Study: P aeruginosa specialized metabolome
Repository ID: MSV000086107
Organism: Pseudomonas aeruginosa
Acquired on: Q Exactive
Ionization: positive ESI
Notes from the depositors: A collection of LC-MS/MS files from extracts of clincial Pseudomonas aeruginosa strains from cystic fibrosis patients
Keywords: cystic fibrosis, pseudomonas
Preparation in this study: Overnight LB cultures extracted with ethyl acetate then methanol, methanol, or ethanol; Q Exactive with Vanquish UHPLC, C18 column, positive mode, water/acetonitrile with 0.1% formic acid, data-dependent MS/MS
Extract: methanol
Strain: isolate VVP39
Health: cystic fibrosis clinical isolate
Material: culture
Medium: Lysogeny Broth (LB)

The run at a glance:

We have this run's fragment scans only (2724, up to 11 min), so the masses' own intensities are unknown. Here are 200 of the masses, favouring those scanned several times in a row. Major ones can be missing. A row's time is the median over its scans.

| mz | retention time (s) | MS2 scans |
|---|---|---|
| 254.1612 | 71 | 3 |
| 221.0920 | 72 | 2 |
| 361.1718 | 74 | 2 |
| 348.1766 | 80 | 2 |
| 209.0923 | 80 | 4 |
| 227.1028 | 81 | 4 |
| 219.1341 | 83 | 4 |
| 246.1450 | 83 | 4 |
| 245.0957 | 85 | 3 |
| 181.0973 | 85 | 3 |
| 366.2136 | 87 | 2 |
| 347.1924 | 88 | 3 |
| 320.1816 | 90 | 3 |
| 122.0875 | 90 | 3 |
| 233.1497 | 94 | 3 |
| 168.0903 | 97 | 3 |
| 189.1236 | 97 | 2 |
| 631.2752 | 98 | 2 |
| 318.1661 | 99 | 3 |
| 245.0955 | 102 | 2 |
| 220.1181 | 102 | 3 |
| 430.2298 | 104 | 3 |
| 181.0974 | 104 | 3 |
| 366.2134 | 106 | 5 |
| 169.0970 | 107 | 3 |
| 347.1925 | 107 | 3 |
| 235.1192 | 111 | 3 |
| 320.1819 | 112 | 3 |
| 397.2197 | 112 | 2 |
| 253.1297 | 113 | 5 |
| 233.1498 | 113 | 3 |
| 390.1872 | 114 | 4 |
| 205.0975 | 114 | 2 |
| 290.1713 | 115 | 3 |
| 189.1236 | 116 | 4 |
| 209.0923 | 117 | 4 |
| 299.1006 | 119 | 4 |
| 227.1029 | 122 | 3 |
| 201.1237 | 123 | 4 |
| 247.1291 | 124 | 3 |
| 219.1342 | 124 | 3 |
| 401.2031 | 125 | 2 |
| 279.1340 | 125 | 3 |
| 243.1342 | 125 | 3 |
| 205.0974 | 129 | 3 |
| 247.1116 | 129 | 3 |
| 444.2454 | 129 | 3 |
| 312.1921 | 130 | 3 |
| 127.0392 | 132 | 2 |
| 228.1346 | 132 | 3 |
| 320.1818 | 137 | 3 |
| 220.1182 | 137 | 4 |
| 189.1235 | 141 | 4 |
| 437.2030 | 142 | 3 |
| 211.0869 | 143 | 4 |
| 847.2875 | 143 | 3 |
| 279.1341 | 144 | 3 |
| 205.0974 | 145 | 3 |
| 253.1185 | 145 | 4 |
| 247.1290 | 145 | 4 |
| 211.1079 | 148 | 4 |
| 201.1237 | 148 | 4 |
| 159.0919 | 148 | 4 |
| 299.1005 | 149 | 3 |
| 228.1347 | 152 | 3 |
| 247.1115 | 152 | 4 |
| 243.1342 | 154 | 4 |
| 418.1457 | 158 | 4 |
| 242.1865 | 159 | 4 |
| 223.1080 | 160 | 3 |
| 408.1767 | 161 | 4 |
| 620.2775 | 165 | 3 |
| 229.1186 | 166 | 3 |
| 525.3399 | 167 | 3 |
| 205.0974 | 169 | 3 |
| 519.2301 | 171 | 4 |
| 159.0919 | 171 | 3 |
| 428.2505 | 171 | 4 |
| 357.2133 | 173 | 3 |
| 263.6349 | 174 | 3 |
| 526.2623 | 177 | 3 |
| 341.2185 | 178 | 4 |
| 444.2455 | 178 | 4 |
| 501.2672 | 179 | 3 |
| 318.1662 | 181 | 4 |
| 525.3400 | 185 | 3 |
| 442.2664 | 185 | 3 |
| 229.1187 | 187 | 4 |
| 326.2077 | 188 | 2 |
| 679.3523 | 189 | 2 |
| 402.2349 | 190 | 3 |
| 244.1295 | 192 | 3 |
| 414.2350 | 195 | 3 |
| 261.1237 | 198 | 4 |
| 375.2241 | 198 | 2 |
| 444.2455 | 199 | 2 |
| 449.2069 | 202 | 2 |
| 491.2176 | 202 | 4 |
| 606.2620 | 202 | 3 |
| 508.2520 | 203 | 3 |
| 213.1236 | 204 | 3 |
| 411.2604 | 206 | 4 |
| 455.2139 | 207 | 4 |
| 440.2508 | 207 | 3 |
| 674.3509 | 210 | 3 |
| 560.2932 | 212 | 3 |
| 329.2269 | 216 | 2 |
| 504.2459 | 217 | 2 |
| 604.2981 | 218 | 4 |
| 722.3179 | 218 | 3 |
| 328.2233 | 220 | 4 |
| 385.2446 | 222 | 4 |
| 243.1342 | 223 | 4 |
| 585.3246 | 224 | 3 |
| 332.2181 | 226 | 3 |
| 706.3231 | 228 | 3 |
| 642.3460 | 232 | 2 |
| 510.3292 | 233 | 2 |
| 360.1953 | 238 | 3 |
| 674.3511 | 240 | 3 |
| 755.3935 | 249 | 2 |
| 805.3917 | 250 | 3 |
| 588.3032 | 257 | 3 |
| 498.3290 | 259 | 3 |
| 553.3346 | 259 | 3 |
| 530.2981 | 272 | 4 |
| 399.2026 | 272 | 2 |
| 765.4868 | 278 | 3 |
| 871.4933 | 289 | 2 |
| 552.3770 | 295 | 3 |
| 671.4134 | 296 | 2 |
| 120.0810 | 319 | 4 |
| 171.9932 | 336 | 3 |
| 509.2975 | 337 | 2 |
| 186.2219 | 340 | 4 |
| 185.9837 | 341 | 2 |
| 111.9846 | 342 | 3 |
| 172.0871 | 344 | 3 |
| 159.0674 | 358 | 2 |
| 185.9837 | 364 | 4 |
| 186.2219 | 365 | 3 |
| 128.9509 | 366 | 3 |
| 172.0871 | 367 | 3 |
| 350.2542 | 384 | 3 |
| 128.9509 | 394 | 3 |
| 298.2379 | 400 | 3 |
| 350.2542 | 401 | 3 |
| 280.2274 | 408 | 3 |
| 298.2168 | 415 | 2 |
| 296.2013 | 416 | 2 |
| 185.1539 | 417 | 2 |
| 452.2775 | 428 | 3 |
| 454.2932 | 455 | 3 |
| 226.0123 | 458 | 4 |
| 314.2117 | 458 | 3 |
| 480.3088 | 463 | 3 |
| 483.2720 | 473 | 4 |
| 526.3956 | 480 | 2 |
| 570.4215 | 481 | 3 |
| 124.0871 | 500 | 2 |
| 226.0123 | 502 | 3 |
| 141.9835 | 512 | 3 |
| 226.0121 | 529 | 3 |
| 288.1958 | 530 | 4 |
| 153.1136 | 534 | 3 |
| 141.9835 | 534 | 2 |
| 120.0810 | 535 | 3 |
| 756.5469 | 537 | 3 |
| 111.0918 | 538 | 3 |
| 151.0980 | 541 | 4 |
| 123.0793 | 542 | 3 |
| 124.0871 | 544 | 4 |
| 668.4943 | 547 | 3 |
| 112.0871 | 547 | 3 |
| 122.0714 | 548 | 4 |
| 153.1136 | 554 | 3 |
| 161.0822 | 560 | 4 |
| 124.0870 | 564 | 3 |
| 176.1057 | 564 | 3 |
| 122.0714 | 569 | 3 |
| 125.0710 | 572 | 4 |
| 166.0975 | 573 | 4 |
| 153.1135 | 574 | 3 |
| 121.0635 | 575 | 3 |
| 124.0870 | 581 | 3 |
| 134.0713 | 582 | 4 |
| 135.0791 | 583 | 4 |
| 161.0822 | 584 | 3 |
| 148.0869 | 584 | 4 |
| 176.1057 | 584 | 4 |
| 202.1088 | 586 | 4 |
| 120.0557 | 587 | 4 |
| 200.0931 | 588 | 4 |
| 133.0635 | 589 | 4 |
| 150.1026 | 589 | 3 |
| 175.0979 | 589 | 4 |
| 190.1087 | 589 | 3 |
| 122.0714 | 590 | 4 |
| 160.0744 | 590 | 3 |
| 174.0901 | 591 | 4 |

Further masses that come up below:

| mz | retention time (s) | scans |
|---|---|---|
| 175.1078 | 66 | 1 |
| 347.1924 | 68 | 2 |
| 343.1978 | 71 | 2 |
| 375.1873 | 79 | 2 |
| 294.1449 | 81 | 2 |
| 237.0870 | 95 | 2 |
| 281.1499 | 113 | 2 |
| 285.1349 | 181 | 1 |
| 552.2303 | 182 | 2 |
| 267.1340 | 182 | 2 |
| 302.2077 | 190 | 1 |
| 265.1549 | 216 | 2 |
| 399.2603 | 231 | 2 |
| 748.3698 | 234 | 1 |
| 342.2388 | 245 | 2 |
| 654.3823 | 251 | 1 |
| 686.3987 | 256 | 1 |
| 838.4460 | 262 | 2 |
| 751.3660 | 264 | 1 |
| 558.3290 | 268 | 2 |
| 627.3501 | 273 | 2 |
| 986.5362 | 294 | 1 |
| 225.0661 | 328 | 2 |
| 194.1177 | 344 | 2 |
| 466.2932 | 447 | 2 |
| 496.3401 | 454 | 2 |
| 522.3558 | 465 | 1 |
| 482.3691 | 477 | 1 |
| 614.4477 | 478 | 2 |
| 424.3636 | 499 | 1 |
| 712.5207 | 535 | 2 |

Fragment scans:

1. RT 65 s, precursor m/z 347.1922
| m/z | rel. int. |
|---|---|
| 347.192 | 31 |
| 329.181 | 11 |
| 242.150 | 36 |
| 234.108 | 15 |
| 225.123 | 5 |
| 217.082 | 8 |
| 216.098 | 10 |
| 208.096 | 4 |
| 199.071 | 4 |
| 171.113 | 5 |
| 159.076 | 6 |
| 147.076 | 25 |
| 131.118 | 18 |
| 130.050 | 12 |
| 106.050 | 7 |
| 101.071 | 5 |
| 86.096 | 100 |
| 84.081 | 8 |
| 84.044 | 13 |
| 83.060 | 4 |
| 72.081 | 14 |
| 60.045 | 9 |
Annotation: Tentatively Ile-Gln-Ser, CCC(C)C(N)C(=O)NC(CCC(N)=O)C(=O)NC(CO)C(=O)O or a related isomer (C14H26N4O6, [M+H]+). (p = 0.51).
Possible structures for C14H26N4O6 [M+H]+ (probability): Ile-Gln-Ser, CCC(C)C(N)C(=O)NC(CCC(N)=O)C(=O)NC(CO)C(=O)O (0.20); Leu-Gln-Ser, CC(C)CC(N)C(=O)NC(CCC(N)=O)C(=O)NC(CO)C(=O)O (0.12); something else (0.68)
Annotated peaks: m/z 60.045 C2H6NO+; m/z 72.081 C4H10N+; m/z 84.044 C4H6NO+; m/z 84.081 C5H10N+; m/z 86.096 C5H12N+; m/z 101.071 C4H9N2O+; m/z 106.050 C3H8NO3+; m/z 130.050 C5H8NO3+; m/z 131.118 C6H15N2O+; m/z 147.076 C5H11N2O3+; m/z 159.076 C6H11N2O3+ (C8H16N2O3 lost); m/z 171.113 C8H15N2O2+ (C6H12N2O4 lost); m/z 216.098 C8H14N3O4+ (C6H13NO2 lost); m/z 217.082 C8H13N2O5+ (C6H14N2O lost); m/z 225.123 C11H17N2O3+ (C3H10N2O3 lost); m/z 234.108 C8H16N3O5+ (C6H11NO lost); m/z 242.150 C11H20N3O3+ (C3H7NO3 lost); m/z 329.181 C14H25N4O5+ (H2O lost); m/z 347.192 C14H27N4O6+ (precursor)

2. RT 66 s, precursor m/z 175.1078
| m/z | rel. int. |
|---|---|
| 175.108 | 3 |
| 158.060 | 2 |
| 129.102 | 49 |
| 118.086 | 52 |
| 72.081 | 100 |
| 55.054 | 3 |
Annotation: Likely Gly-Val, CC(C)C(NC(=O)CN)C(=O)O or a close isomer (C7H14N2O3, [M+H]+). (p = 0.81). Class: Carboxylic acids and derivatives.
Annotated peaks: m/z 72.081 C4H10N+ (C3H5NO3 lost); m/z 118.086 C5H12NO2+ (C2H3NO lost); m/z 129.102 C6H13N2O+ (CH2O2 lost); m/z 175.108 C7H15N2O3+ (precursor)

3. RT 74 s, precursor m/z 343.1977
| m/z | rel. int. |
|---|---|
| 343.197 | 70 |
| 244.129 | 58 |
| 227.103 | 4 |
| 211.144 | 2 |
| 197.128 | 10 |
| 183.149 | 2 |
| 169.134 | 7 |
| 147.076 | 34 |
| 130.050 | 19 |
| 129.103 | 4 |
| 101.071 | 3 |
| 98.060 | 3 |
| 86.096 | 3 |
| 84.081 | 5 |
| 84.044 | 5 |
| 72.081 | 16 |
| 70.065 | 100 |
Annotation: Likely Val-Pro-Gln, CC(C)C(N)C(=O)N1CCCC1C(=O)NC(CCC(N)=O)C(=O)O or a close isomer (C15H26N4O5, [M+H]+). (p = 0.70).
Annotated peaks: m/z 70.065 C4H8N+; m/z 72.081 C4H10N+; m/z 84.044 C4H6NO+; m/z 84.081 C5H10N+; m/z 129.103 C6H13N2O+; m/z 130.050 C5H8NO3+; m/z 147.076 C5H11N2O3+ (C10H16N2O2 lost); m/z 169.134 C9H17N2O+ (C6H10N2O4 lost); m/z 197.128 C10H17N2O2+ (C5H10N2O3 lost); m/z 227.103 C10H15N2O4+ (C5H12N2O lost); m/z 244.129 C10H18N3O4+ (C5H9NO lost); m/z 343.197 C15H27N4O5+ (precursor)

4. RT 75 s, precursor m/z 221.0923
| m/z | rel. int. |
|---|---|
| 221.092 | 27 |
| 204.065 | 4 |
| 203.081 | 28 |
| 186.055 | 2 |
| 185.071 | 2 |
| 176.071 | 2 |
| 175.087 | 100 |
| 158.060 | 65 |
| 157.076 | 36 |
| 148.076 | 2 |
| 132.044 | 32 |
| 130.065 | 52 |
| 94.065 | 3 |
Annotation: Tentatively Oxindolylalanine, NC(CC1C(=O)Nc2ccccc21)C(=O)O (C11H12N2O3, [M+H]+). (p = 0.64).
Possible structures for C11H12N2O3 [M+H]+ (probability): Oxindolylalanine, NC(CC1C(=O)Nc2ccccc21)C(=O)O (0.64); O=C(O)C1CC2c3ccccc3NOC2N1 (0.04); 2-(3-amino-2-oxo-3,4-dihydro-1H-quinolin-4-yl)acetic acid, NC1C(=O)Nc2ccccc2C1CC(=O)O (0.04); O=C(O)C1CC2(O)c3ccccc3NC2N1 (0.03); something else (0.25)
Annotated peaks: m/z 130.065 C9H8N+ (C2H5NO3 lost); m/z 132.044 C8H6NO+ (C3H7NO2 lost); m/z 157.076 C10H9N2+ (CH2O2 + H2O lost); m/z 158.060 C10H8NO+ (CH5NO2 lost); m/z 175.087 C10H11N2O+ (CH2O2 lost); m/z 203.081 C11H11N2O2+ (H2O lost); m/z 204.065 C11H10NO3+ (NH3 lost); m/z 221.092 C11H13N2O3+ (precursor)

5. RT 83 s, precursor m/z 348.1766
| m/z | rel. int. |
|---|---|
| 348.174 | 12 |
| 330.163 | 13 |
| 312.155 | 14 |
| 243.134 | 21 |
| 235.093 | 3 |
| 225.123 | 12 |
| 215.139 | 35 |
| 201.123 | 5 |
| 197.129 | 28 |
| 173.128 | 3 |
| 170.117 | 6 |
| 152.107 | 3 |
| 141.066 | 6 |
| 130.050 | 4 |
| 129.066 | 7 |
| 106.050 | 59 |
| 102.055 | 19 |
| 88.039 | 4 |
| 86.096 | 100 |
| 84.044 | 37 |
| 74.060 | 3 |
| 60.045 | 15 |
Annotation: Tentatively Glu-Leu-Ser, CC(C)CC(NC(=O)C(N)CCC(=O)O)C(=O)NC(CO)C(=O)O or a related isomer (C14H25N3O7, [M+H]+). (p = 0.51). Class: Polypeptides.
Possible structures for C14H25N3O7 [M+H]+ (probability): Glu-Leu-Ser, CC(C)CC(NC(=O)C(N)CCC(=O)O)C(=O)NC(CO)C(=O)O (0.05); Leu-Glu-Ser, CC(C)CC(N)C(=O)NC(CCC(=O)O)C(=O)NC(CO)C(=O)O (0.04); Ile-Glu-Ser, CCC(C)C(N)C(=O)NC(CCC(=O)O)C(=O)NC(CO)C(=O)O (0.04); something else (0.87)
Annotated peaks: m/z 60.045 C2H6NO+; m/z 84.044 C4H6NO+; m/z 86.096 C5H12N+; m/z 102.055 C4H8NO2+; m/z 106.050 C3H8NO3+; m/z 129.066 C5H9N2O2+; m/z 141.066 C6H9N2O2+; m/z 170.117 C9H16NO2+ (C5H10N2O5 lost); m/z 197.129 C10H17N2O2+ (C4H9NO5 lost); m/z 201.123 C9H17N2O3+ (C5H9NO4 lost); m/z 215.139 C10H19N2O3+ (C4H7NO4 lost); m/z 225.123 C11H17N2O3+ (C3H9NO4 lost); m/z 243.134 C11H19N2O4+ (C3H7NO3 lost); m/z 312.155 C14H22N3O5+ (2 H2O lost); m/z 348.174 C14H26N3O7+ (precursor)

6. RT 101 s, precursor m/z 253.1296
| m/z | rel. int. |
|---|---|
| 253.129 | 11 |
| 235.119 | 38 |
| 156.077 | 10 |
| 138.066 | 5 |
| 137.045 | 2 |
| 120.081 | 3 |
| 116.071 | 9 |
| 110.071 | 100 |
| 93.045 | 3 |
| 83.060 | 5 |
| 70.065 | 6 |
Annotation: Tentatively Histidylproline, NC(Cc1c[nH]cn1)C(=O)N1CCCC1C(=O)O or a related isomer (C11H16N4O3, [M+H]+). (p = 0.54).
Annotated peaks: m/z 70.065 C4H8N+ (C7H9N3O3 lost); m/z 83.060 C4H7N2+ (C7H10N2O3 lost); m/z 110.071 C5H8N3+ (C6H9NO3 lost); m/z 116.071 C5H10NO2+ (C6H7N3O lost); m/z 138.066 C6H8N3O+ (C5H9NO2 lost); m/z 156.077 C6H10N3O2+ (C5H7NO lost); m/z 235.119 C11H15N4O2+ (H2O lost); m/z 253.129 C11H17N4O3+ (precursor)

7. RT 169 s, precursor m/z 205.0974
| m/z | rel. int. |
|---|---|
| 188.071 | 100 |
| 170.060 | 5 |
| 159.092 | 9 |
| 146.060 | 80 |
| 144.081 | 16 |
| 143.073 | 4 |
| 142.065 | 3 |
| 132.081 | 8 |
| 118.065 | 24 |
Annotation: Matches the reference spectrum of Tryptophan. Formula C11H12N2O2, ion [M+H]+, structure NC(Cc1c[nH]c2ccccc12)C(=O)O. The spectrum does not separate it from O=C(O)CNCc1c[nH]c2ccccc12.
Annotated peaks: m/z 118.065 C8H8N+ (C3H5NO2 lost); m/z 132.081 C9H10N+ (C2H3NO2 lost); m/z 142.065 C10H8N+ (CH5NO2 lost); m/z 144.081 C10H10N+ (CH3NO2 lost); m/z 146.060 C9H8NO+ (C2H5NO lost); m/z 159.092 C10H11N2+ (CH2O2 lost); m/z 170.060 C11H8NO+ (H2O + NH3 lost); m/z 188.071 C11H10NO2+ (NH3 lost)

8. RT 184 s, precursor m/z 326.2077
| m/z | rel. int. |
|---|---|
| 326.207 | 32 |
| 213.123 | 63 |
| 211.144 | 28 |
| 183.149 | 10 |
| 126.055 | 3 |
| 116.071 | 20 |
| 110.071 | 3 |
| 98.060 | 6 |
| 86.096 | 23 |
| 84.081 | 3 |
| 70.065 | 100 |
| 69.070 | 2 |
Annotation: Tentatively Ile-Pro-Pro, CCC(C)C(N)C(=O)N1CCCC1C(=O)N1CCCC1C(=O)O or a related isomer (C16H27N3O4, [M+H]+). (p = 0.57).
Annotated peaks: m/z 70.065 C4H8N+; m/z 86.096 C5H12N+; m/z 98.060 C5H8NO+; m/z 116.071 C5H10NO2+; m/z 183.149 C10H19N2O+ (C6H9NO3 lost); m/z 211.144 C11H19N2O2+ (C5H9NO2 lost); m/z 213.123 C10H17N2O3+ (C6H11NO lost); m/z 326.207 C16H28N3O4+ (precursor)

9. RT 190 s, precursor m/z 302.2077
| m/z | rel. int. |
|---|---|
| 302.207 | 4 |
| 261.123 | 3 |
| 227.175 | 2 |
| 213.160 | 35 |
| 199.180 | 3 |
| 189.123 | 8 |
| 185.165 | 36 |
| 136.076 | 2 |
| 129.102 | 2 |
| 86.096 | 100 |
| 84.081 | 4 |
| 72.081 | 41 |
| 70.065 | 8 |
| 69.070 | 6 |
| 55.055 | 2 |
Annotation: Tentatively Ile-Val-Ala, CCC(C)C(N)C(=O)NC(C(=O)NC(C)C(=O)O)C(C)C or a related isomer (C14H27N3O4, [M+H]+). (p = 0.51). Class: Polypeptides.
Possible structures for C14H27N3O4 [M+H]+ (probability): Ile-Val-Ala, CCC(C)C(N)C(=O)NC(C(=O)NC(C)C(=O)O)C(C)C (0.24); Val-Ile-Ala, CCC(C)C(NC(=O)C(N)C(C)C)C(=O)NC(C)C(=O)O (0.04); Leu-Val-Ala, CC(C)CC(N)C(=O)NC(C(=O)NC(C)C(=O)O)C(C)C (0.03); something else (0.69)
Annotated peaks: m/z 69.070 C5H9+; m/z 70.065 C4H8N+; m/z 72.081 C4H10N+; m/z 86.096 C5H12N+; m/z 185.165 C10H21N2O+ (C4H7NO3 lost); m/z 189.123 C8H17N2O3+ (C6H11NO lost); m/z 213.160 C11H21N2O2+ (C3H7NO2 lost); m/z 302.207 C14H28N3O4+ (precursor)

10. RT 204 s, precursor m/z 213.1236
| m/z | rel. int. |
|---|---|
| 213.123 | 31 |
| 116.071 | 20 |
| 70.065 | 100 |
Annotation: Likely Pro-Pro, O=C(O)C1CCCN1C(=O)C1CCCN1 or a close isomer (C10H16N2O3, [M+H]+). (p = 0.75).
Annotated peaks: m/z 70.065 C4H8N+ (C6H9NO3 lost); m/z 116.071 C5H10NO2+ (C5H7NO lost); m/z 213.123 C10H17N2O3+ (precursor)

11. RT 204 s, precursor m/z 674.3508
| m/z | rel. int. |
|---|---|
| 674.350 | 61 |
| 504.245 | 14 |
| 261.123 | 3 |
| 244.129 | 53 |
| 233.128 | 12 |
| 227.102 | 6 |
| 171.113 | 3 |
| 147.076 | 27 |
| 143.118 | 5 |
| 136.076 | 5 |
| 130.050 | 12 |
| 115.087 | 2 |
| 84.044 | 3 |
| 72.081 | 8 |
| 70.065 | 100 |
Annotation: Tentatively CC(N)C(=O)NC(C(=O)N1CCCC1C(=O)NC(Cc1ccc(O)cc1)C(=O)N1CCCC1C(=O)NC(CCC(N)=O)C(=O)O)C(C)C or a related isomer (C32H47N7O9, [M+H]+). (p = 0.56).
Annotated peaks: m/z 70.065 C4H8N+; m/z 72.081 C4H10N+; m/z 130.050 C5H8NO3+; m/z 136.076 C8H10NO+; m/z 143.118 C7H15N2O+; m/z 147.076 C5H11N2O3+; m/z 227.102 C10H15N2O4+; m/z 233.128 C13H17N2O2+; m/z 244.129 C10H18N3O4+; m/z 504.245 C24H34N5O7+ (C8H14N2O2 lost); m/z 674.350 C32H48N7O9+ (precursor)

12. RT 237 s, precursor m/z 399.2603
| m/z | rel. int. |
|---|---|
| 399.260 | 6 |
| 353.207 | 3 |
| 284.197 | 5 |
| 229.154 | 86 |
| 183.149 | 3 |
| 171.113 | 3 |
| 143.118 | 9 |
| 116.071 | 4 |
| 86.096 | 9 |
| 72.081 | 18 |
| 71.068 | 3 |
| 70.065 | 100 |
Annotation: Tentatively CCC(C)C(NC(=O)C1CCCN1C(=O)C(NC(=O)C(C)N)C(C)C)C(=O)O or a related isomer (C19H34N4O5, [M+H]+). (p = 0.52).
Possible structures for C19H34N4O5 [M+H]+ (probability): CCC(C)C(NC(=O)C1CCCN1C(=O)C(NC(=O)C(C)N)C(C)C)C(=O)O (0.36); CC(C)CC(NC(=O)C1CCCN1C(=O)C(NC(=O)C(C)N)C(C)C)C(=O)O (in silico) (0.03); something else (0.61)
Annotated peaks: m/z 70.065 C4H8N+; m/z 72.081 C4H10N+; m/z 86.096 C5H12N+; m/z 143.118 C7H15N2O+; m/z 229.154 C11H21N2O3+ (C8H14N2O2 lost); m/z 284.197 C14H26N3O3+ (C5H9NO2 lost); m/z 399.260 C19H35N4O5+ (precursor)

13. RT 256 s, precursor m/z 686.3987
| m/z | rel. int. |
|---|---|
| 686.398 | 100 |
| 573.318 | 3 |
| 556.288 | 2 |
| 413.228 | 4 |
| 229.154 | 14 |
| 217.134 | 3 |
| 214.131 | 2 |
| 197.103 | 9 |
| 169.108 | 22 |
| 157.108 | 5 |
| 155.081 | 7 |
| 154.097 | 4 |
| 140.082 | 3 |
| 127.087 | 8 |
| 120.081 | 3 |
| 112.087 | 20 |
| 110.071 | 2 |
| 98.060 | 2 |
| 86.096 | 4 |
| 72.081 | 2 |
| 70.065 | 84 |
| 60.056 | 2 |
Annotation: Tentatively CCC(C)C(NC(=O)C1CCCN1C(=O)C(Cc1ccccc1)NC(=O)C1CCCN1C(=O)CNC(=O)C(N)CCCNC(=N)N)C(=O)O or a related isomer (C33H51N9O7, [M+H]+). (p = 0.60).
Annotated peaks: m/z 70.065 C4H8N+; m/z 86.096 C5H12N+; m/z 112.087 C5H10N3+; m/z 127.087 C6H11N2O+; m/z 154.097 C7H12N3O+; m/z 155.081 C7H11N2O2+; m/z 157.108 C6H13N4O+; m/z 169.108 C7H13N4O+; m/z 197.103 C8H13N4O2+; m/z 229.154 C11H21N2O3+; m/z 573.318 C32H41N6O4+; m/z 686.398 C33H52N9O7+ (precursor)

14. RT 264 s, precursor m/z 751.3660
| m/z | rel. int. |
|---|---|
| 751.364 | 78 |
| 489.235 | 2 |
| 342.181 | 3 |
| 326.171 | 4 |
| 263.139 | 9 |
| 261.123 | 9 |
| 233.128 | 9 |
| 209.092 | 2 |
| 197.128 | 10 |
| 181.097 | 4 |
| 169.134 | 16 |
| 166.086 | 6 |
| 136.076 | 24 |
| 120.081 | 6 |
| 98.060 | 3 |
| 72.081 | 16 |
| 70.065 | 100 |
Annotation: Tentatively CC(C)C(NC(=O)C1CCCN1C(=O)C(N)Cc1ccc(O)cc1)C(=O)NC(CCC(=O)O)C(=O)N1CCCC1C(=O)NC(Cc1ccccc1)C(=O)O or a related isomer (C38H50N6O10, [M+H]+). (p = 0.63).
Annotated peaks: m/z 70.065 C4H8N+; m/z 72.081 C4H10N+; m/z 120.081 C8H10N+; m/z 136.076 C8H10NO+; m/z 166.086 C9H12NO2+; m/z 169.134 C9H17N2O+; m/z 181.097 C9H13N2O2+; m/z 197.128 C10H17N2O2+; m/z 233.128 C13H17N2O2+; m/z 261.123 C14H17N2O3+; m/z 263.139 C14H19N2O3+; m/z 326.171 C15H24N3O5+; m/z 751.364 C38H51N6O10+ (precursor)

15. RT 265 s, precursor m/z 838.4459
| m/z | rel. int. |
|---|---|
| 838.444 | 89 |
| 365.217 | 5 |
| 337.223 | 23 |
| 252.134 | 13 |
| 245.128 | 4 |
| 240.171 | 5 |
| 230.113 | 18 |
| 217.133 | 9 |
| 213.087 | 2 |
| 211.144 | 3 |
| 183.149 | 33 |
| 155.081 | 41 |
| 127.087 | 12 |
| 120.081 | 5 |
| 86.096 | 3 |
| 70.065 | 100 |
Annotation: Tentatively CCC(C)C(NC(=O)C1CCCN1C(=O)CNC(=O)C1CCCN1C(=O)C(Cc1ccccc1)NC(=O)C1CCCN1)C(=O)N1CCCC1C(=O)NC(CC(N)=O)C(=O)O or a related isomer (C41H59N9O10, [M+H]+). (p = 0.51). Class: Peptidomimetics.
Possible structures for C41H59N9O10 [M+H]+ (probability): CCC(C)C(NC(=O)C1CCCN1C(=O)CNC(=O)C1CCCN1C(=O)C(Cc1ccccc1)NC(=O)C1CCCN1)C(=O)N1CCCC1C(=O)NC(CC(N)=O)C(=O)O (0.42); CC(C)CC(NC(=O)C1CCCN1C(=O)CNC(=O)C1CCCN1C(=O)C(Cc1ccccc1)NC(=O)C1CCCN1)C(=O)N1CCCC1C(=O)NC(CC(N)=O)C(=O)O (in silico) (0.03); something else (0.55)
Annotated peaks: m/z 70.065 C4H8N+; m/z 120.081 C8H10N+; m/z 127.087 C6H11N2O+; m/z 155.081 C7H11N2O2+; m/z 183.149 C10H19N2O+; m/z 217.133 C13H17N2O+; m/z 230.113 C9H16N3O4+; m/z 240.171 C12H22N3O2+; m/z 245.128 C14H17N2O2+; m/z 252.134 C12H18N3O3+; m/z 838.444 C41H60N9O10+ (precursor)

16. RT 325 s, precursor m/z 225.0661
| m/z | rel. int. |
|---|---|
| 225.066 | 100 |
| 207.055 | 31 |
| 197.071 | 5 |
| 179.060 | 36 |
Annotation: [M+H]+ of C13H8N2O2, probably phenazine-1-carboxylic acid, O=C(O)c1cccc2nc3ccccc3nc12. (p = 0.90). Class: Diazanaphthalenes.
Possible structures for C13H8N2O2 [M+H]+ (probability): phenazine-1-carboxylic acid, O=C(O)c1cccc2nc3ccccc3nc12 (0.90); something else (0.10)
Annotated peaks: m/z 179.060 C12H7N2+ (CH2O2 lost); m/z 197.071 C12H9N2O+ (CO lost); m/z 207.055 C13H7N2O+ (H2O lost); m/z 225.066 C13H9N2O2+ (precursor)

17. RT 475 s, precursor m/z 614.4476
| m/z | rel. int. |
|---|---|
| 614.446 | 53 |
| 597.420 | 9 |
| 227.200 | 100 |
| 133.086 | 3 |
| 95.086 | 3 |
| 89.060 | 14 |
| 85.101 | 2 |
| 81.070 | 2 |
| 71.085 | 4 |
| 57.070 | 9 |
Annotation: Likely CCCCCCCCCCCC(=O)OCCOCCOCCOCCOCCOCCOCCOCCOCCO or a close isomer (C30H60O11, [M+NH4]+). (p = 0.72).
Annotated peaks: m/z 57.070 C4H9+; m/z 71.085 C5H11+; m/z 89.060 C4H9O2+; m/z 227.200 C14H27O2+; m/z 597.420 C30H61O11+ (NH3 lost); m/z 614.446 C30H64NO11+ (precursor)

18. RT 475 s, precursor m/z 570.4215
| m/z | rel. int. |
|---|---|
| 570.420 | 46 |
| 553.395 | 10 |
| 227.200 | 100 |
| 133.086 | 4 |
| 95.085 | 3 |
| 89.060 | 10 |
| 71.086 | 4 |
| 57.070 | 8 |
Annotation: Likely CCCCCCCCCCCC(=O)OCCOCCOCCOCCOCCOCCOCCOCCO or a close isomer (C28H56O10, [M+NH4]+). (p = 0.77).
Annotated peaks: m/z 57.070 C4H9+; m/z 89.060 C4H9O2+; m/z 227.200 C14H27O2+; m/z 553.395 C28H57O10+ (NH3 lost); m/z 570.420 C28H60NO10+ (precursor)

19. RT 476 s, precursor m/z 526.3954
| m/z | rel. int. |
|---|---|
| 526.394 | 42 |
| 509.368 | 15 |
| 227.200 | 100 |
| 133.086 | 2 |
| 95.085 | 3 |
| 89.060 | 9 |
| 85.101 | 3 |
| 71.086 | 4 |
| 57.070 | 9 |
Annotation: Likely CCCCCCCCCCCC(=O)OCCOCCOCCOCCOCCOCCOCCO or a close isomer (C26H52O9, [M+NH4]+). (p = 0.75). Class: Fatty Acyls.
Annotated peaks: m/z 57.070 C4H9+; m/z 71.086 C5H11+; m/z 89.060 C4H9O2+; m/z 227.200 C14H27O2+; m/z 509.368 C26H53O9+ (NH3 lost); m/z 526.394 C26H56NO9+ (precursor)

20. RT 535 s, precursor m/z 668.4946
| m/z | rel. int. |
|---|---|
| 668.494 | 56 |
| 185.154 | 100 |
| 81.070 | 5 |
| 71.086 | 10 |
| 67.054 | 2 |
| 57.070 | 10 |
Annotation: [M+NH4]+ of C34H66O11, probably CCCCCCCCC(=O)OCCOCCOCCOCCOCCOCCOCCOCCOC(=O)CCCCCCCC. (p = 0.71).
Possible structures for C34H66O11 [M+NH4]+ (probability): CCCCCCCCC(=O)OCCOCCOCCOCCOCCOCCOCCOCCOC(=O)CCCCCCCC (0.71); something else (0.29)
Annotated peaks: m/z 57.070 C4H9+ from *CCCC; m/z 71.086 C5H11+ from *CCCCC; m/z 81.070 C6H9+; m/z 185.154 C11H21O2+ from *CCOC(=O)CCCCCCCC; m/z 668.494 C34H70NO11+ (precursor)

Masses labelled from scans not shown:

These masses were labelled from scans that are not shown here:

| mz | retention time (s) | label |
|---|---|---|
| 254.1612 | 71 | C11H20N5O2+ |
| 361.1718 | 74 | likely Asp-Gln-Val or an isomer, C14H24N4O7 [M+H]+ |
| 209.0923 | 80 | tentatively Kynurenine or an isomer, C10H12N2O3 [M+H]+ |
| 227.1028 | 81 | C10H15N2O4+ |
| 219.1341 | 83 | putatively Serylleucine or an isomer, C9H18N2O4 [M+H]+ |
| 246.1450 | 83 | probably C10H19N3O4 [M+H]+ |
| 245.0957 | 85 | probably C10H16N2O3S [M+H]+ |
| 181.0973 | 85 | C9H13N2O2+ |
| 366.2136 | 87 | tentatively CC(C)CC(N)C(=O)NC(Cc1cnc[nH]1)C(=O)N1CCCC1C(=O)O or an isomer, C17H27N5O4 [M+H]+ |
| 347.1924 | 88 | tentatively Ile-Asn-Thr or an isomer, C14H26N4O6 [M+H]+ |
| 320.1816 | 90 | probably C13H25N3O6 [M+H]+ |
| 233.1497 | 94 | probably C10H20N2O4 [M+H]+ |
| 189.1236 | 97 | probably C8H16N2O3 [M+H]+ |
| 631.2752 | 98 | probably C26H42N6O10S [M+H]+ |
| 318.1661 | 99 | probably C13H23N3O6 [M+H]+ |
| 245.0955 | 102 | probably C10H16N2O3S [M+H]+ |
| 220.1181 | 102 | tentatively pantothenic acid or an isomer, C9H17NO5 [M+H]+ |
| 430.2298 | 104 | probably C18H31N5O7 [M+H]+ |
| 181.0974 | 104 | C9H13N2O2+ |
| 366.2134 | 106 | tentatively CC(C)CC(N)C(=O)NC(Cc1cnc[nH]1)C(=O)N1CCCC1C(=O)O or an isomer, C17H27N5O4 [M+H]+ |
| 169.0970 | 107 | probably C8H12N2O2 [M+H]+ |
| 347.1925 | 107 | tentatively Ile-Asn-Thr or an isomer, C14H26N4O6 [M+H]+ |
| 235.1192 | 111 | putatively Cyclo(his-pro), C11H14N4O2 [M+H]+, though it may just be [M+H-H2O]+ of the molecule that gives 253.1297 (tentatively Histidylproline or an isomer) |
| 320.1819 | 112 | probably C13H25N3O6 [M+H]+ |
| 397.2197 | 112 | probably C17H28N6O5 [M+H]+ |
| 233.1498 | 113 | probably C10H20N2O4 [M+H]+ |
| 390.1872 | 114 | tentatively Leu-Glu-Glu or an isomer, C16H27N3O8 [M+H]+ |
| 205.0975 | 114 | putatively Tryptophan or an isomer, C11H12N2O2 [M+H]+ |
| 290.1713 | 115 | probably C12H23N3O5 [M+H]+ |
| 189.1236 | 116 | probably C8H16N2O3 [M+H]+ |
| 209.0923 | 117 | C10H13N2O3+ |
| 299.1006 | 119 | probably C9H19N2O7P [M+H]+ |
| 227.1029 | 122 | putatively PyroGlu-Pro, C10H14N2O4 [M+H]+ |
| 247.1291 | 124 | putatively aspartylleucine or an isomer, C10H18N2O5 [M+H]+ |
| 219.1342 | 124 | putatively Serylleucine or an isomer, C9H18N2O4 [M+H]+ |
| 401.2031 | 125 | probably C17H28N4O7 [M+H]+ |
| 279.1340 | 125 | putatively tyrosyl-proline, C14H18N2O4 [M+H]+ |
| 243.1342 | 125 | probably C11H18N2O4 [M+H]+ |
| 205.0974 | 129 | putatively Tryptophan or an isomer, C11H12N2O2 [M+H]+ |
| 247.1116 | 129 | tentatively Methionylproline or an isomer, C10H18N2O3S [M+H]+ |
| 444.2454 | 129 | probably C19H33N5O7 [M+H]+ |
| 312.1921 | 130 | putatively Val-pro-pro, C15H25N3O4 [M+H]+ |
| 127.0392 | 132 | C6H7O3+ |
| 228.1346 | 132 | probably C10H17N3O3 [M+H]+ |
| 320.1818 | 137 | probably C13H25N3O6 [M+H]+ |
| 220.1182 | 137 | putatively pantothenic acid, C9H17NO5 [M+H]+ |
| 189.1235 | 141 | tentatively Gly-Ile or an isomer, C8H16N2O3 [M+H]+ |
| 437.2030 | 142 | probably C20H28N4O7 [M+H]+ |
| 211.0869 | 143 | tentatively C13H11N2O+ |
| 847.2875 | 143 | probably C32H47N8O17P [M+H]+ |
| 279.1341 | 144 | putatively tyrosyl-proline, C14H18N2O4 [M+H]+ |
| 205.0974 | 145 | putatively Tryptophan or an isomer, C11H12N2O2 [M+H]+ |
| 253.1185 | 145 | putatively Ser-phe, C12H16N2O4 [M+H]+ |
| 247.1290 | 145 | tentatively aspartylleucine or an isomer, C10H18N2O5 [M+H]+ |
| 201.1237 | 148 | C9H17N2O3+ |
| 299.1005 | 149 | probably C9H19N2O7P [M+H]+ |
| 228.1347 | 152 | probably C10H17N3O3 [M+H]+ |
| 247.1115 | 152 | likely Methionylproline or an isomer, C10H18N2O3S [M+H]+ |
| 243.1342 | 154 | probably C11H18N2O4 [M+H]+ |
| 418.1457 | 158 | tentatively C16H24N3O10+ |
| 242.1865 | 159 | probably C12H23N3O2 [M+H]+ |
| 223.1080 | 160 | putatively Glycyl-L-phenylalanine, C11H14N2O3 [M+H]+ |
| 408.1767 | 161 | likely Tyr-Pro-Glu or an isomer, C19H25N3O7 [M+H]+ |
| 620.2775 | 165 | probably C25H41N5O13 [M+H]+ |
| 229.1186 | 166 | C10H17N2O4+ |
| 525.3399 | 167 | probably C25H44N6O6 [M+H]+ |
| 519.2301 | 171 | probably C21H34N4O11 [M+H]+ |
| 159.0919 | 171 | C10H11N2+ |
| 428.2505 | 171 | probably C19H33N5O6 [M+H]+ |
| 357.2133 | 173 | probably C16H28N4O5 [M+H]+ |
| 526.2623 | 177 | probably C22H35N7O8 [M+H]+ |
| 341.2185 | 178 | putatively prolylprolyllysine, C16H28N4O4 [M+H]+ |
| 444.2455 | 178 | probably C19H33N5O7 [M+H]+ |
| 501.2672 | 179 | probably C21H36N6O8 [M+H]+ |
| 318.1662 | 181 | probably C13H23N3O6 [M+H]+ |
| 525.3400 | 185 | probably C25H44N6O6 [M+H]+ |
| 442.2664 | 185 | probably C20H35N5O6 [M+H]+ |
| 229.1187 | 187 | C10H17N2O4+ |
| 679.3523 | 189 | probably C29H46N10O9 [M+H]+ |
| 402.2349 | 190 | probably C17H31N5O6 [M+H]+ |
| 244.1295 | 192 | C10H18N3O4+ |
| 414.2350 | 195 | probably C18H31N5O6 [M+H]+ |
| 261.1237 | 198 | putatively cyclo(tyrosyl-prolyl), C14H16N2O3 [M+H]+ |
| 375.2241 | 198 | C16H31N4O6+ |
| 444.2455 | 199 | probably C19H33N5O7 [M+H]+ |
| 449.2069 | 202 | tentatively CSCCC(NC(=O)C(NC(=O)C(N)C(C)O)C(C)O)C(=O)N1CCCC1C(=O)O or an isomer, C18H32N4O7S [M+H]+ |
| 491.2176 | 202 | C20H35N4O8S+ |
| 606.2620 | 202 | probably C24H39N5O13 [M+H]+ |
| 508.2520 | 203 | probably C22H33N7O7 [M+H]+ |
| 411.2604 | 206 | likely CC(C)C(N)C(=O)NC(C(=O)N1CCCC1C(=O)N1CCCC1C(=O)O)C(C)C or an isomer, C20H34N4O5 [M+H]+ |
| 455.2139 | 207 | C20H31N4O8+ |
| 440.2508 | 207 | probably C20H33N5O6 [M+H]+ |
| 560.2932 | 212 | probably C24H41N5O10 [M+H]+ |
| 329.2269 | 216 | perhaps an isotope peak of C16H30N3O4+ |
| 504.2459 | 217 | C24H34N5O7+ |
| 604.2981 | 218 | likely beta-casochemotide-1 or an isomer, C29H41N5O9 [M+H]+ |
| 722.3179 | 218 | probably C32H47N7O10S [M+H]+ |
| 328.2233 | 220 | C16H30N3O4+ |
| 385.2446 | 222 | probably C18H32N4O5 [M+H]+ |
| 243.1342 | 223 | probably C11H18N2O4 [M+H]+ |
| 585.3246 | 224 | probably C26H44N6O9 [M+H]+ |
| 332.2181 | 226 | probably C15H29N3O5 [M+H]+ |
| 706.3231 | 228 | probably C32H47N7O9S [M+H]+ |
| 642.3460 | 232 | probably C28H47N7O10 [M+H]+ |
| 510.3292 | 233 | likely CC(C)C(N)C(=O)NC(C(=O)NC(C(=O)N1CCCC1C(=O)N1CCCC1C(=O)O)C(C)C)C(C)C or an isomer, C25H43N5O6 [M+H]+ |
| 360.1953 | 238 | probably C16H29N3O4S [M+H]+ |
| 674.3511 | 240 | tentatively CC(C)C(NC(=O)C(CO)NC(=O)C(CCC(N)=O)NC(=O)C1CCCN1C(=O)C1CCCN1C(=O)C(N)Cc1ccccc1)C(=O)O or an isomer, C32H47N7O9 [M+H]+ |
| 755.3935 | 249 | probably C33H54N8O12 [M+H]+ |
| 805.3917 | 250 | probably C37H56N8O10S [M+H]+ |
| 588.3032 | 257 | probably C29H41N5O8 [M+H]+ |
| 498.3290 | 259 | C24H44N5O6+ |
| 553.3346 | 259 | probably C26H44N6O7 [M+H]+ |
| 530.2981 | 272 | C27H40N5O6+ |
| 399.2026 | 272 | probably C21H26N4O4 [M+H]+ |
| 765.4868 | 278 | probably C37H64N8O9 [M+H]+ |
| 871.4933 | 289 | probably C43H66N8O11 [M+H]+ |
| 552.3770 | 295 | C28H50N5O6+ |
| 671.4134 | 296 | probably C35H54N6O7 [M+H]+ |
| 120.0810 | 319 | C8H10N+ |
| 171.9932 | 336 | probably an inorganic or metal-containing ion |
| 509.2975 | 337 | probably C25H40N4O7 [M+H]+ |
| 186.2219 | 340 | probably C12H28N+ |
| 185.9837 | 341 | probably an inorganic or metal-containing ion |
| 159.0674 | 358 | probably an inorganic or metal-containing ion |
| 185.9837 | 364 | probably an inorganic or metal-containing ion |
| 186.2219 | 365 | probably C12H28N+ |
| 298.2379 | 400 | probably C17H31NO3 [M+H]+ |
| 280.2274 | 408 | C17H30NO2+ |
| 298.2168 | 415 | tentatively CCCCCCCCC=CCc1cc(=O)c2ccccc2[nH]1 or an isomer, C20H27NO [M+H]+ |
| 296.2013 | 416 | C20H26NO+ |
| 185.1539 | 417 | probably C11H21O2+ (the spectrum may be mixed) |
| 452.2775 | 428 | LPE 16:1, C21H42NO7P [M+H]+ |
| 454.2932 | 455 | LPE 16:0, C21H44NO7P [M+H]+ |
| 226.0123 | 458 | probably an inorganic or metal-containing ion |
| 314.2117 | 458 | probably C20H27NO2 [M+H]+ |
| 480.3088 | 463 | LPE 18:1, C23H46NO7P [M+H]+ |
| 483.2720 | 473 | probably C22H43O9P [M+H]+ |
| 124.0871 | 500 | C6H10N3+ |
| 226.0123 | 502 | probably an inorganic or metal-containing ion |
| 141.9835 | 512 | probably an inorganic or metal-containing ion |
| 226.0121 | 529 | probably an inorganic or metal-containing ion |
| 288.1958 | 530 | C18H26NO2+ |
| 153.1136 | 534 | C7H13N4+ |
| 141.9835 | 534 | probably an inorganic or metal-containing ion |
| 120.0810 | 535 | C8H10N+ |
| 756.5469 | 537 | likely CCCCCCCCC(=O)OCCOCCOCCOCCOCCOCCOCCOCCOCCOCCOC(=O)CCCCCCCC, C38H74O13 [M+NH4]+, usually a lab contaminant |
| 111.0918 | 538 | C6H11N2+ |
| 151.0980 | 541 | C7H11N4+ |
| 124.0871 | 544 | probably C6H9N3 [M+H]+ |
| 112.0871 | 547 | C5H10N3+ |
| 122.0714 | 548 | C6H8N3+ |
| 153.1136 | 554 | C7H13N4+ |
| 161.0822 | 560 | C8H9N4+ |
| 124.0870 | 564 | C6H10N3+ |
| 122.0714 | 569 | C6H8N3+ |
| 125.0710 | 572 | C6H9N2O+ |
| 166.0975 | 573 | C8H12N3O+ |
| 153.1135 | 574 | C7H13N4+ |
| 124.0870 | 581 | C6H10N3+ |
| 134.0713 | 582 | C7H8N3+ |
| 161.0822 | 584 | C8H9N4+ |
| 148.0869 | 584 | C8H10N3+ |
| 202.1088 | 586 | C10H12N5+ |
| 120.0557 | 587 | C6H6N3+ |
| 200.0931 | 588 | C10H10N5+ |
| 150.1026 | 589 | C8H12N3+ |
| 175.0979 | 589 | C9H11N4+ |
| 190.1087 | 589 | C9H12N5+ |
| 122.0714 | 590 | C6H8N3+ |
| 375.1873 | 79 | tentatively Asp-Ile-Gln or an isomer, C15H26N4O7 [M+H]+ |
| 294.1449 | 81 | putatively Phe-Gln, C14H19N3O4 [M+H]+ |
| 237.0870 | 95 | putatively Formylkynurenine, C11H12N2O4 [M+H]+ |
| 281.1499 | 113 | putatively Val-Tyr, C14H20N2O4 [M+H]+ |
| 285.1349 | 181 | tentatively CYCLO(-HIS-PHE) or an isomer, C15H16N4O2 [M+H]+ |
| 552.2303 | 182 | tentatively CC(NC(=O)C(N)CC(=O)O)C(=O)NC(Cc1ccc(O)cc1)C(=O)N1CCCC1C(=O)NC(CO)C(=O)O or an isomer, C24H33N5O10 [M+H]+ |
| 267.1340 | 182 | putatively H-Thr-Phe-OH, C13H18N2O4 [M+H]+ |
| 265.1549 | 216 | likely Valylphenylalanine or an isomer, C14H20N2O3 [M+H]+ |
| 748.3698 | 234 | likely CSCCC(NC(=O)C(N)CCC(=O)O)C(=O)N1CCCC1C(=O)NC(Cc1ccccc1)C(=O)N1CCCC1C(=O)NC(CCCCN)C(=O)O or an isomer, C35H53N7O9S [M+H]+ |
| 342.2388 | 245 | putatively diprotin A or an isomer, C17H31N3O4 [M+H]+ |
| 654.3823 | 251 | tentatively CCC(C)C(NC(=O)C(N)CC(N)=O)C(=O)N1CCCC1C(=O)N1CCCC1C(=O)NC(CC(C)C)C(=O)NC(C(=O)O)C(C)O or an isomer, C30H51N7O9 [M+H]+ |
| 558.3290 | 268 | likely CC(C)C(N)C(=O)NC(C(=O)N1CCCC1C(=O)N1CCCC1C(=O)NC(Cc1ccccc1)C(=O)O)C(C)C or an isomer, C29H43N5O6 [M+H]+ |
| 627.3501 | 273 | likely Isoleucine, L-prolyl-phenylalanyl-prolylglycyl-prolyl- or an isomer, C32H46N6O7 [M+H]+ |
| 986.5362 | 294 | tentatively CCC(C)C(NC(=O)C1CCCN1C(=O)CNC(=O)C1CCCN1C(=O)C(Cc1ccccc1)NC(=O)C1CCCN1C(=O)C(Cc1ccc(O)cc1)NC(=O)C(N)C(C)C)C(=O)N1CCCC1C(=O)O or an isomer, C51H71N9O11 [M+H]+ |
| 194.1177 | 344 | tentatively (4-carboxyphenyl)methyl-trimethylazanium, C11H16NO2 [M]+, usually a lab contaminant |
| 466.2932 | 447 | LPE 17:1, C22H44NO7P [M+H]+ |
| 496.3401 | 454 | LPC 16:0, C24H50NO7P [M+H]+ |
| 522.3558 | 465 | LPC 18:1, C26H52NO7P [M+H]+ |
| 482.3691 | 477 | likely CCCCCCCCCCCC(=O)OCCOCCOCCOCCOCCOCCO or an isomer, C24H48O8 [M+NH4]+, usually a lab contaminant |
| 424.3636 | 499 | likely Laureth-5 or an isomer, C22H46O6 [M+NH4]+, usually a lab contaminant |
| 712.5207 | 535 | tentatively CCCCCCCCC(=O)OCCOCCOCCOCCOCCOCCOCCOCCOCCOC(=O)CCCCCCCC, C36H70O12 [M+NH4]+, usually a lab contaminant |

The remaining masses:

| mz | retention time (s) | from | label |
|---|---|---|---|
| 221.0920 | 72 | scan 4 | tentatively Oxindolylalanine, C11H12N2O3 [M+H]+ |
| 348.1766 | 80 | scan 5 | tentatively Glu-Leu-Ser or an isomer, C14H25N3O7 [M+H]+ |
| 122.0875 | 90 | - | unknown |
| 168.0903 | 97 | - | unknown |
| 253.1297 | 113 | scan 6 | tentatively Histidylproline or an isomer, C11H16N4O3 [M+H]+ |
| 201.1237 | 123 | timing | probably [M+H-H2O]+ of the molecule that gives 219.1342 (putatively Serylleucine or an isomer) |
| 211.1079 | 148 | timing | probably [M+H-NH3]+ of the molecule that gives 228.1347 (C10H17N3O3) |
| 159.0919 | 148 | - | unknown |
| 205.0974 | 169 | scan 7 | putatively Tryptophan or an isomer, C11H12N2O2 [M+H]+ |
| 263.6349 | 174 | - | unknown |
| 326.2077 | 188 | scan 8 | tentatively Ile-Pro-Pro or an isomer, C16H27N3O4 [M+H]+ |
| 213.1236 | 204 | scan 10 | likely Pro-Pro or an isomer, C10H16N2O3 [M+H]+ |
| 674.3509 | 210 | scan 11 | tentatively CC(N)C(=O)NC(C(=O)N1CCCC1C(=O)NC(Cc1ccc(O)cc1)C(=O)N1CCCC1C(=O)NC(CCC(N)=O)C(=O)O)C(C)C or an isomer, C32H47N7O9 [M+H]+ |
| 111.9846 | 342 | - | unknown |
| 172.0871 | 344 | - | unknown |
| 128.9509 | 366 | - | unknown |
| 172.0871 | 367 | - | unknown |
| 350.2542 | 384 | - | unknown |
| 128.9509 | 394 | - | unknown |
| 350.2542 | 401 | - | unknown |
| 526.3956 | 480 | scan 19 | likely CCCCCCCCCCCC(=O)OCCOCCOCCOCCOCCOCCOCCO or an isomer, C26H52O9 [M+NH4]+, usually a lab contaminant |
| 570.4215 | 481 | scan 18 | likely CCCCCCCCCCCC(=O)OCCOCCOCCOCCOCCOCCOCCOCCO or an isomer, C28H56O10 [M+NH4]+, usually a lab contaminant |
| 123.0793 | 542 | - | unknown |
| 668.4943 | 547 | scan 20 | likely CCCCCCCCC(=O)OCCOCCOCCOCCOCCOCCOCCOCCOC(=O)CCCCCCCC, C34H66O11 [M+NH4]+, usually a lab contaminant |
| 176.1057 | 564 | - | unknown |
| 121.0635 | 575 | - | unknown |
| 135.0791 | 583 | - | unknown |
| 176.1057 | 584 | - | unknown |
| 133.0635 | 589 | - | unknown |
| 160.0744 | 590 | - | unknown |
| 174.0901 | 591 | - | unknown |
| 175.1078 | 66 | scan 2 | likely Gly-Val or an isomer, C7H14N2O3 [M+H]+ |
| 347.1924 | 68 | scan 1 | tentatively Ile-Gln-Ser or an isomer, C14H26N4O6 [M+H]+ |
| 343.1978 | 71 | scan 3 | likely Val-Pro-Gln or an isomer, C15H26N4O5 [M+H]+ |
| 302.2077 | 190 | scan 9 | tentatively Ile-Val-Ala or an isomer, C14H27N3O4 [M+H]+ |
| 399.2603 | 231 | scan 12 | tentatively CCC(C)C(NC(=O)C1CCCN1C(=O)C(NC(=O)C(C)N)C(C)C)C(=O)O or an isomer, C19H34N4O5 [M+H]+ |
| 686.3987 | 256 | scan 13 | tentatively CCC(C)C(NC(=O)C1CCCN1C(=O)C(Cc1ccccc1)NC(=O)C1CCCN1C(=O)CNC(=O)C(N)CCCNC(=N)N)C(=O)O or an isomer, C33H51N9O7 [M+H]+ |
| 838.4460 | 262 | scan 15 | tentatively CCC(C)C(NC(=O)C1CCCN1C(=O)CNC(=O)C1CCCN1C(=O)C(Cc1ccccc1)NC(=O)C1CCCN1)C(=O)N1CCCC1C(=O)NC(CC(N)=O)C(=O)O or an isomer, C41H59N9O10 [M+H]+ |
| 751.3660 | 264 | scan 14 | tentatively CC(C)C(NC(=O)C1CCCN1C(=O)C(N)Cc1ccc(O)cc1)C(=O)NC(CCC(=O)O)C(=O)N1CCCC1C(=O)NC(Cc1ccccc1)C(=O)O or an isomer, C38H50N6O10 [M+H]+ |
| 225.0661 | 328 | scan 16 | likely phenazine-1-carboxylic acid, C13H8N2O2 [M+H]+ |
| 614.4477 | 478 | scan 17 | likely CCCCCCCCCCCC(=O)OCCOCCOCCOCCOCCOCCOCCOCCOCCO or an isomer, C30H60O11 [M+NH4]+, usually a lab contaminant |

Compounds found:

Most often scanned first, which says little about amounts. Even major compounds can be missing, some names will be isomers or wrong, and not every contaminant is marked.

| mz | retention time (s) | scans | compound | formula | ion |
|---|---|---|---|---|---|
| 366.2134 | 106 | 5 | tentatively CC(C)CC(N)C(=O)NC(Cc1cnc[nH]1)C(=O)N1CCCC1C(=O)O or an isomer | C17H27N5O4 | [M+H]+ |
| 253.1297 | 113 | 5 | tentatively Histidylproline or an isomer | C11H16N4O3 | [M+H]+ |
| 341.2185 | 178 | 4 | putatively prolylprolyllysine | C16H28N4O4 | [M+H]+ |
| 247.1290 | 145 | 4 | tentatively aspartylleucine or an isomer | C10H18N2O5 | [M+H]+ |
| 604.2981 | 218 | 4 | likely beta-casochemotide-1 or an isomer | C29H41N5O9 | [M+H]+ |
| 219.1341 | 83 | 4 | putatively Serylleucine or an isomer | C9H18N2O4 | [M+H]+ |
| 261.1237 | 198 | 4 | putatively cyclo(tyrosyl-prolyl) | C14H16N2O3 | [M+H]+ |
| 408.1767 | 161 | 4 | likely Tyr-Pro-Glu or an isomer | C19H25N3O7 | [M+H]+ |
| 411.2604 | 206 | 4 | likely CC(C)C(N)C(=O)NC(C(=O)N1CCCC1C(=O)N1CCCC1C(=O)O)C(C)C or an isomer | C20H34N4O5 | [M+H]+ |
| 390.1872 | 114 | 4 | tentatively Leu-Glu-Glu or an isomer | C16H27N3O8 | [M+H]+ |
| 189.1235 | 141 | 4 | tentatively Gly-Ile or an isomer | C8H16N2O3 | [M+H]+ |
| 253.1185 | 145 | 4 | putatively Ser-phe | C12H16N2O4 | [M+H]+ |
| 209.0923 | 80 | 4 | tentatively Kynurenine or an isomer | C10H12N2O3 | [M+H]+ |
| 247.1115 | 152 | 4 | likely Methionylproline or an isomer | C10H18N2O3S | [M+H]+ |
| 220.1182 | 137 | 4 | putatively pantothenic acid | C9H17NO5 | [M+H]+ |
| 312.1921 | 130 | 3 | putatively Val-pro-pro | C15H25N3O4 | [M+H]+ |
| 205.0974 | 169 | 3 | putatively Tryptophan or an isomer | C11H12N2O2 | [M+H]+ |
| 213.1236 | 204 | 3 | likely Pro-Pro or an isomer | C10H16N2O3 | [M+H]+ |
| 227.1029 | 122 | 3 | putatively PyroGlu-Pro | C10H14N2O4 | [M+H]+ |
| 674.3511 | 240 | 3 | tentatively CC(C)C(NC(=O)C(CO)NC(=O)C(CCC(N)=O)NC(=O)C1CCCN1C(=O)C1CCCN1C(=O)C(N)Cc1ccccc1)C(=O)O or an isomer | C32H47N7O9 | [M+H]+ |
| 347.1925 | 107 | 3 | tentatively Ile-Asn-Thr or an isomer | C14H26N4O6 | [M+H]+ |
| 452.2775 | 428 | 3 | LPE 16:1 | C21H42NO7P | [M+H]+ |
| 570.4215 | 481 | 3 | likely CCCCCCCCCCCC(=O)OCCOCCOCCOCCOCCOCCOCCOCCO or an isomer, usually a lab contaminant | C28H56O10 | [M+NH4]+ |
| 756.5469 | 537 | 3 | likely CCCCCCCCC(=O)OCCOCCOCCOCCOCCOCCOCCOCCOCCOCCOC(=O)CCCCCCCC, usually a lab contaminant | C38H74O13 | [M+NH4]+ |
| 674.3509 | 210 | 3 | tentatively CC(N)C(=O)NC(C(=O)N1CCCC1C(=O)NC(Cc1ccc(O)cc1)C(=O)N1CCCC1C(=O)NC(CCC(N)=O)C(=O)O)C(C)C or an isomer | C32H47N7O9 | [M+H]+ |
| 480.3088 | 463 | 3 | LPE 18:1 | C23H46NO7P | [M+H]+ |
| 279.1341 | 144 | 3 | putatively tyrosyl-proline | C14H18N2O4 | [M+H]+ |
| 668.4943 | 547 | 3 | likely CCCCCCCCC(=O)OCCOCCOCCOCCOCCOCCOCCOCCOC(=O)CCCCCCCC, usually a lab contaminant | C34H66O11 | [M+NH4]+ |
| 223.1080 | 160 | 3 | putatively Glycyl-L-phenylalanine | C11H14N2O3 | [M+H]+ |
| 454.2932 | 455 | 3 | LPE 16:0 | C21H44NO7P | [M+H]+ |
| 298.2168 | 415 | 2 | tentatively CCCCCCCCC=CCc1cc(=O)c2ccccc2[nH]1 or an isomer | C20H27NO | [M+H]+ |
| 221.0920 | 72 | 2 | tentatively Oxindolylalanine | C11H12N2O3 | [M+H]+ |
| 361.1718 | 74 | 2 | likely Asp-Gln-Val or an isomer | C14H24N4O7 | [M+H]+ |
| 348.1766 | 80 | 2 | tentatively Glu-Leu-Ser or an isomer | C14H25N3O7 | [M+H]+ |
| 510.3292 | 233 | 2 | likely CC(C)C(N)C(=O)NC(C(=O)NC(C(=O)N1CCCC1C(=O)N1CCCC1C(=O)O)C(C)C)C(C)C or an isomer | C25H43N5O6 | [M+H]+ |
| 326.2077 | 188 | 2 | tentatively Ile-Pro-Pro or an isomer | C16H27N3O4 | [M+H]+ |
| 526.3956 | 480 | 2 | likely CCCCCCCCCCCC(=O)OCCOCCOCCOCCOCCOCCOCCO or an isomer, usually a lab contaminant | C26H52O9 | [M+NH4]+ |
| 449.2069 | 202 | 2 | tentatively CSCCC(NC(=O)C(NC(=O)C(N)C(C)O)C(C)O)C(=O)N1CCCC1C(=O)O or an isomer | C18H32N4O7S | [M+H]+ |
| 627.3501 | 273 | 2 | likely Isoleucine, L-prolyl-phenylalanyl-prolylglycyl-prolyl- or an isomer | C32H46N6O7 | [M+H]+ |
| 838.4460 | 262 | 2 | tentatively CCC(C)C(NC(=O)C1CCCN1C(=O)CNC(=O)C1CCCN1C(=O)C(Cc1ccccc1)NC(=O)C1CCCN1)C(=O)N1CCCC1C(=O)NC(CC(N)=O)C(=O)O or an isomer | C41H59N9O10 | [M+H]+ |
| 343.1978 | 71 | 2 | likely Val-Pro-Gln or an isomer | C15H26N4O5 | [M+H]+ |
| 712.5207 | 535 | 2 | tentatively CCCCCCCCC(=O)OCCOCCOCCOCCOCCOCCOCCOCCOCCOC(=O)CCCCCCCC, usually a lab contaminant | C36H70O12 | [M+NH4]+ |
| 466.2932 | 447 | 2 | LPE 17:1 | C22H44NO7P | [M+H]+ |
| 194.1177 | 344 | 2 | tentatively (4-carboxyphenyl)methyl-trimethylazanium, usually a lab contaminant | C11H16NO2 | [M]+ |
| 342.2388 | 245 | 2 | putatively diprotin A or an isomer | C17H31N3O4 | [M+H]+ |
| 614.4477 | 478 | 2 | likely CCCCCCCCCCCC(=O)OCCOCCOCCOCCOCCOCCOCCOCCOCCO or an isomer, usually a lab contaminant | C30H60O11 | [M+NH4]+ |
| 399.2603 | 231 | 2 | tentatively CCC(C)C(NC(=O)C1CCCN1C(=O)C(NC(=O)C(C)N)C(C)C)C(=O)O or an isomer | C19H34N4O5 | [M+H]+ |
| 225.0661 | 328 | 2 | likely phenazine-1-carboxylic acid | C13H8N2O2 | [M+H]+ |
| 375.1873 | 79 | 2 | tentatively Asp-Ile-Gln or an isomer | C15H26N4O7 | [M+H]+ |
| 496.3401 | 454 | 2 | LPC 16:0 | C24H50NO7P | [M+H]+ |
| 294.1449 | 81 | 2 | putatively Phe-Gln | C14H19N3O4 | [M+H]+ |
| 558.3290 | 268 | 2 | likely CC(C)C(N)C(=O)NC(C(=O)N1CCCC1C(=O)N1CCCC1C(=O)NC(Cc1ccccc1)C(=O)O)C(C)C or an isomer | C29H43N5O6 | [M+H]+ |
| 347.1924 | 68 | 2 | tentatively Ile-Gln-Ser or an isomer | C14H26N4O6 | [M+H]+ |
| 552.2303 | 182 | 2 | tentatively CC(NC(=O)C(N)CC(=O)O)C(=O)NC(Cc1ccc(O)cc1)C(=O)N1CCCC1C(=O)NC(CO)C(=O)O or an isomer | C24H33N5O10 | [M+H]+ |
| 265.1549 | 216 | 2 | likely Valylphenylalanine or an isomer | C14H20N2O3 | [M+H]+ |
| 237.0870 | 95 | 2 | putatively Formylkynurenine | C11H12N2O4 | [M+H]+ |
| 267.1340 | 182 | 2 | putatively H-Thr-Phe-OH | C13H18N2O4 | [M+H]+ |
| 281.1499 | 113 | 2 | putatively Val-Tyr | C14H20N2O4 | [M+H]+ |
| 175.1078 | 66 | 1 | likely Gly-Val or an isomer | C7H14N2O3 | [M+H]+ |
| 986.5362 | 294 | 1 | tentatively CCC(C)C(NC(=O)C1CCCN1C(=O)CNC(=O)C1CCCN1C(=O)C(Cc1ccccc1)NC(=O)C1CCCN1C(=O)C(Cc1ccc(O)cc1)NC(=O)C(N)C(C)C)C(=O)N1CCCC1C(=O)O or an isomer | C51H71N9O11 | [M+H]+ |
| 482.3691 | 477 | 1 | likely CCCCCCCCCCCC(=O)OCCOCCOCCOCCOCCOCCO or an isomer, usually a lab contaminant | C24H48O8 | [M+NH4]+ |
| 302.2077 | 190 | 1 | tentatively Ile-Val-Ala or an isomer | C14H27N3O4 | [M+H]+ |
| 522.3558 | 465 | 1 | LPC 18:1 | C26H52NO7P | [M+H]+ |
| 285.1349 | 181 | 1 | tentatively CYCLO(-HIS-PHE) or an isomer | C15H16N4O2 | [M+H]+ |
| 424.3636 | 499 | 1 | likely Laureth-5 or an isomer, usually a lab contaminant | C22H46O6 | [M+NH4]+ |
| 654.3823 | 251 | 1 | tentatively CCC(C)C(NC(=O)C(N)CC(N)=O)C(=O)N1CCCC1C(=O)N1CCCC1C(=O)NC(CC(C)C)C(=O)NC(C(=O)O)C(C)O or an isomer | C30H51N7O9 | [M+H]+ |
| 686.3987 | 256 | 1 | tentatively CCC(C)C(NC(=O)C1CCCN1C(=O)C(Cc1ccccc1)NC(=O)C1CCCN1C(=O)CNC(=O)C(N)CCCNC(=N)N)C(=O)O or an isomer | C33H51N9O7 | [M+H]+ |
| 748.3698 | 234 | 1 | likely CSCCC(NC(=O)C(N)CCC(=O)O)C(=O)N1CCCC1C(=O)NC(Cc1ccccc1)C(=O)N1CCCC1C(=O)NC(CCCCN)C(=O)O or an isomer | C35H53N7O9S | [M+H]+ |
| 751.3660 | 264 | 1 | tentatively CC(C)C(NC(=O)C1CCCN1C(=O)C(N)Cc1ccc(O)cc1)C(=O)NC(CCC(=O)O)C(=O)N1CCCC1C(=O)NC(Cc1ccccc1)C(=O)O or an isomer | C38H50N6O10 | [M+H]+ |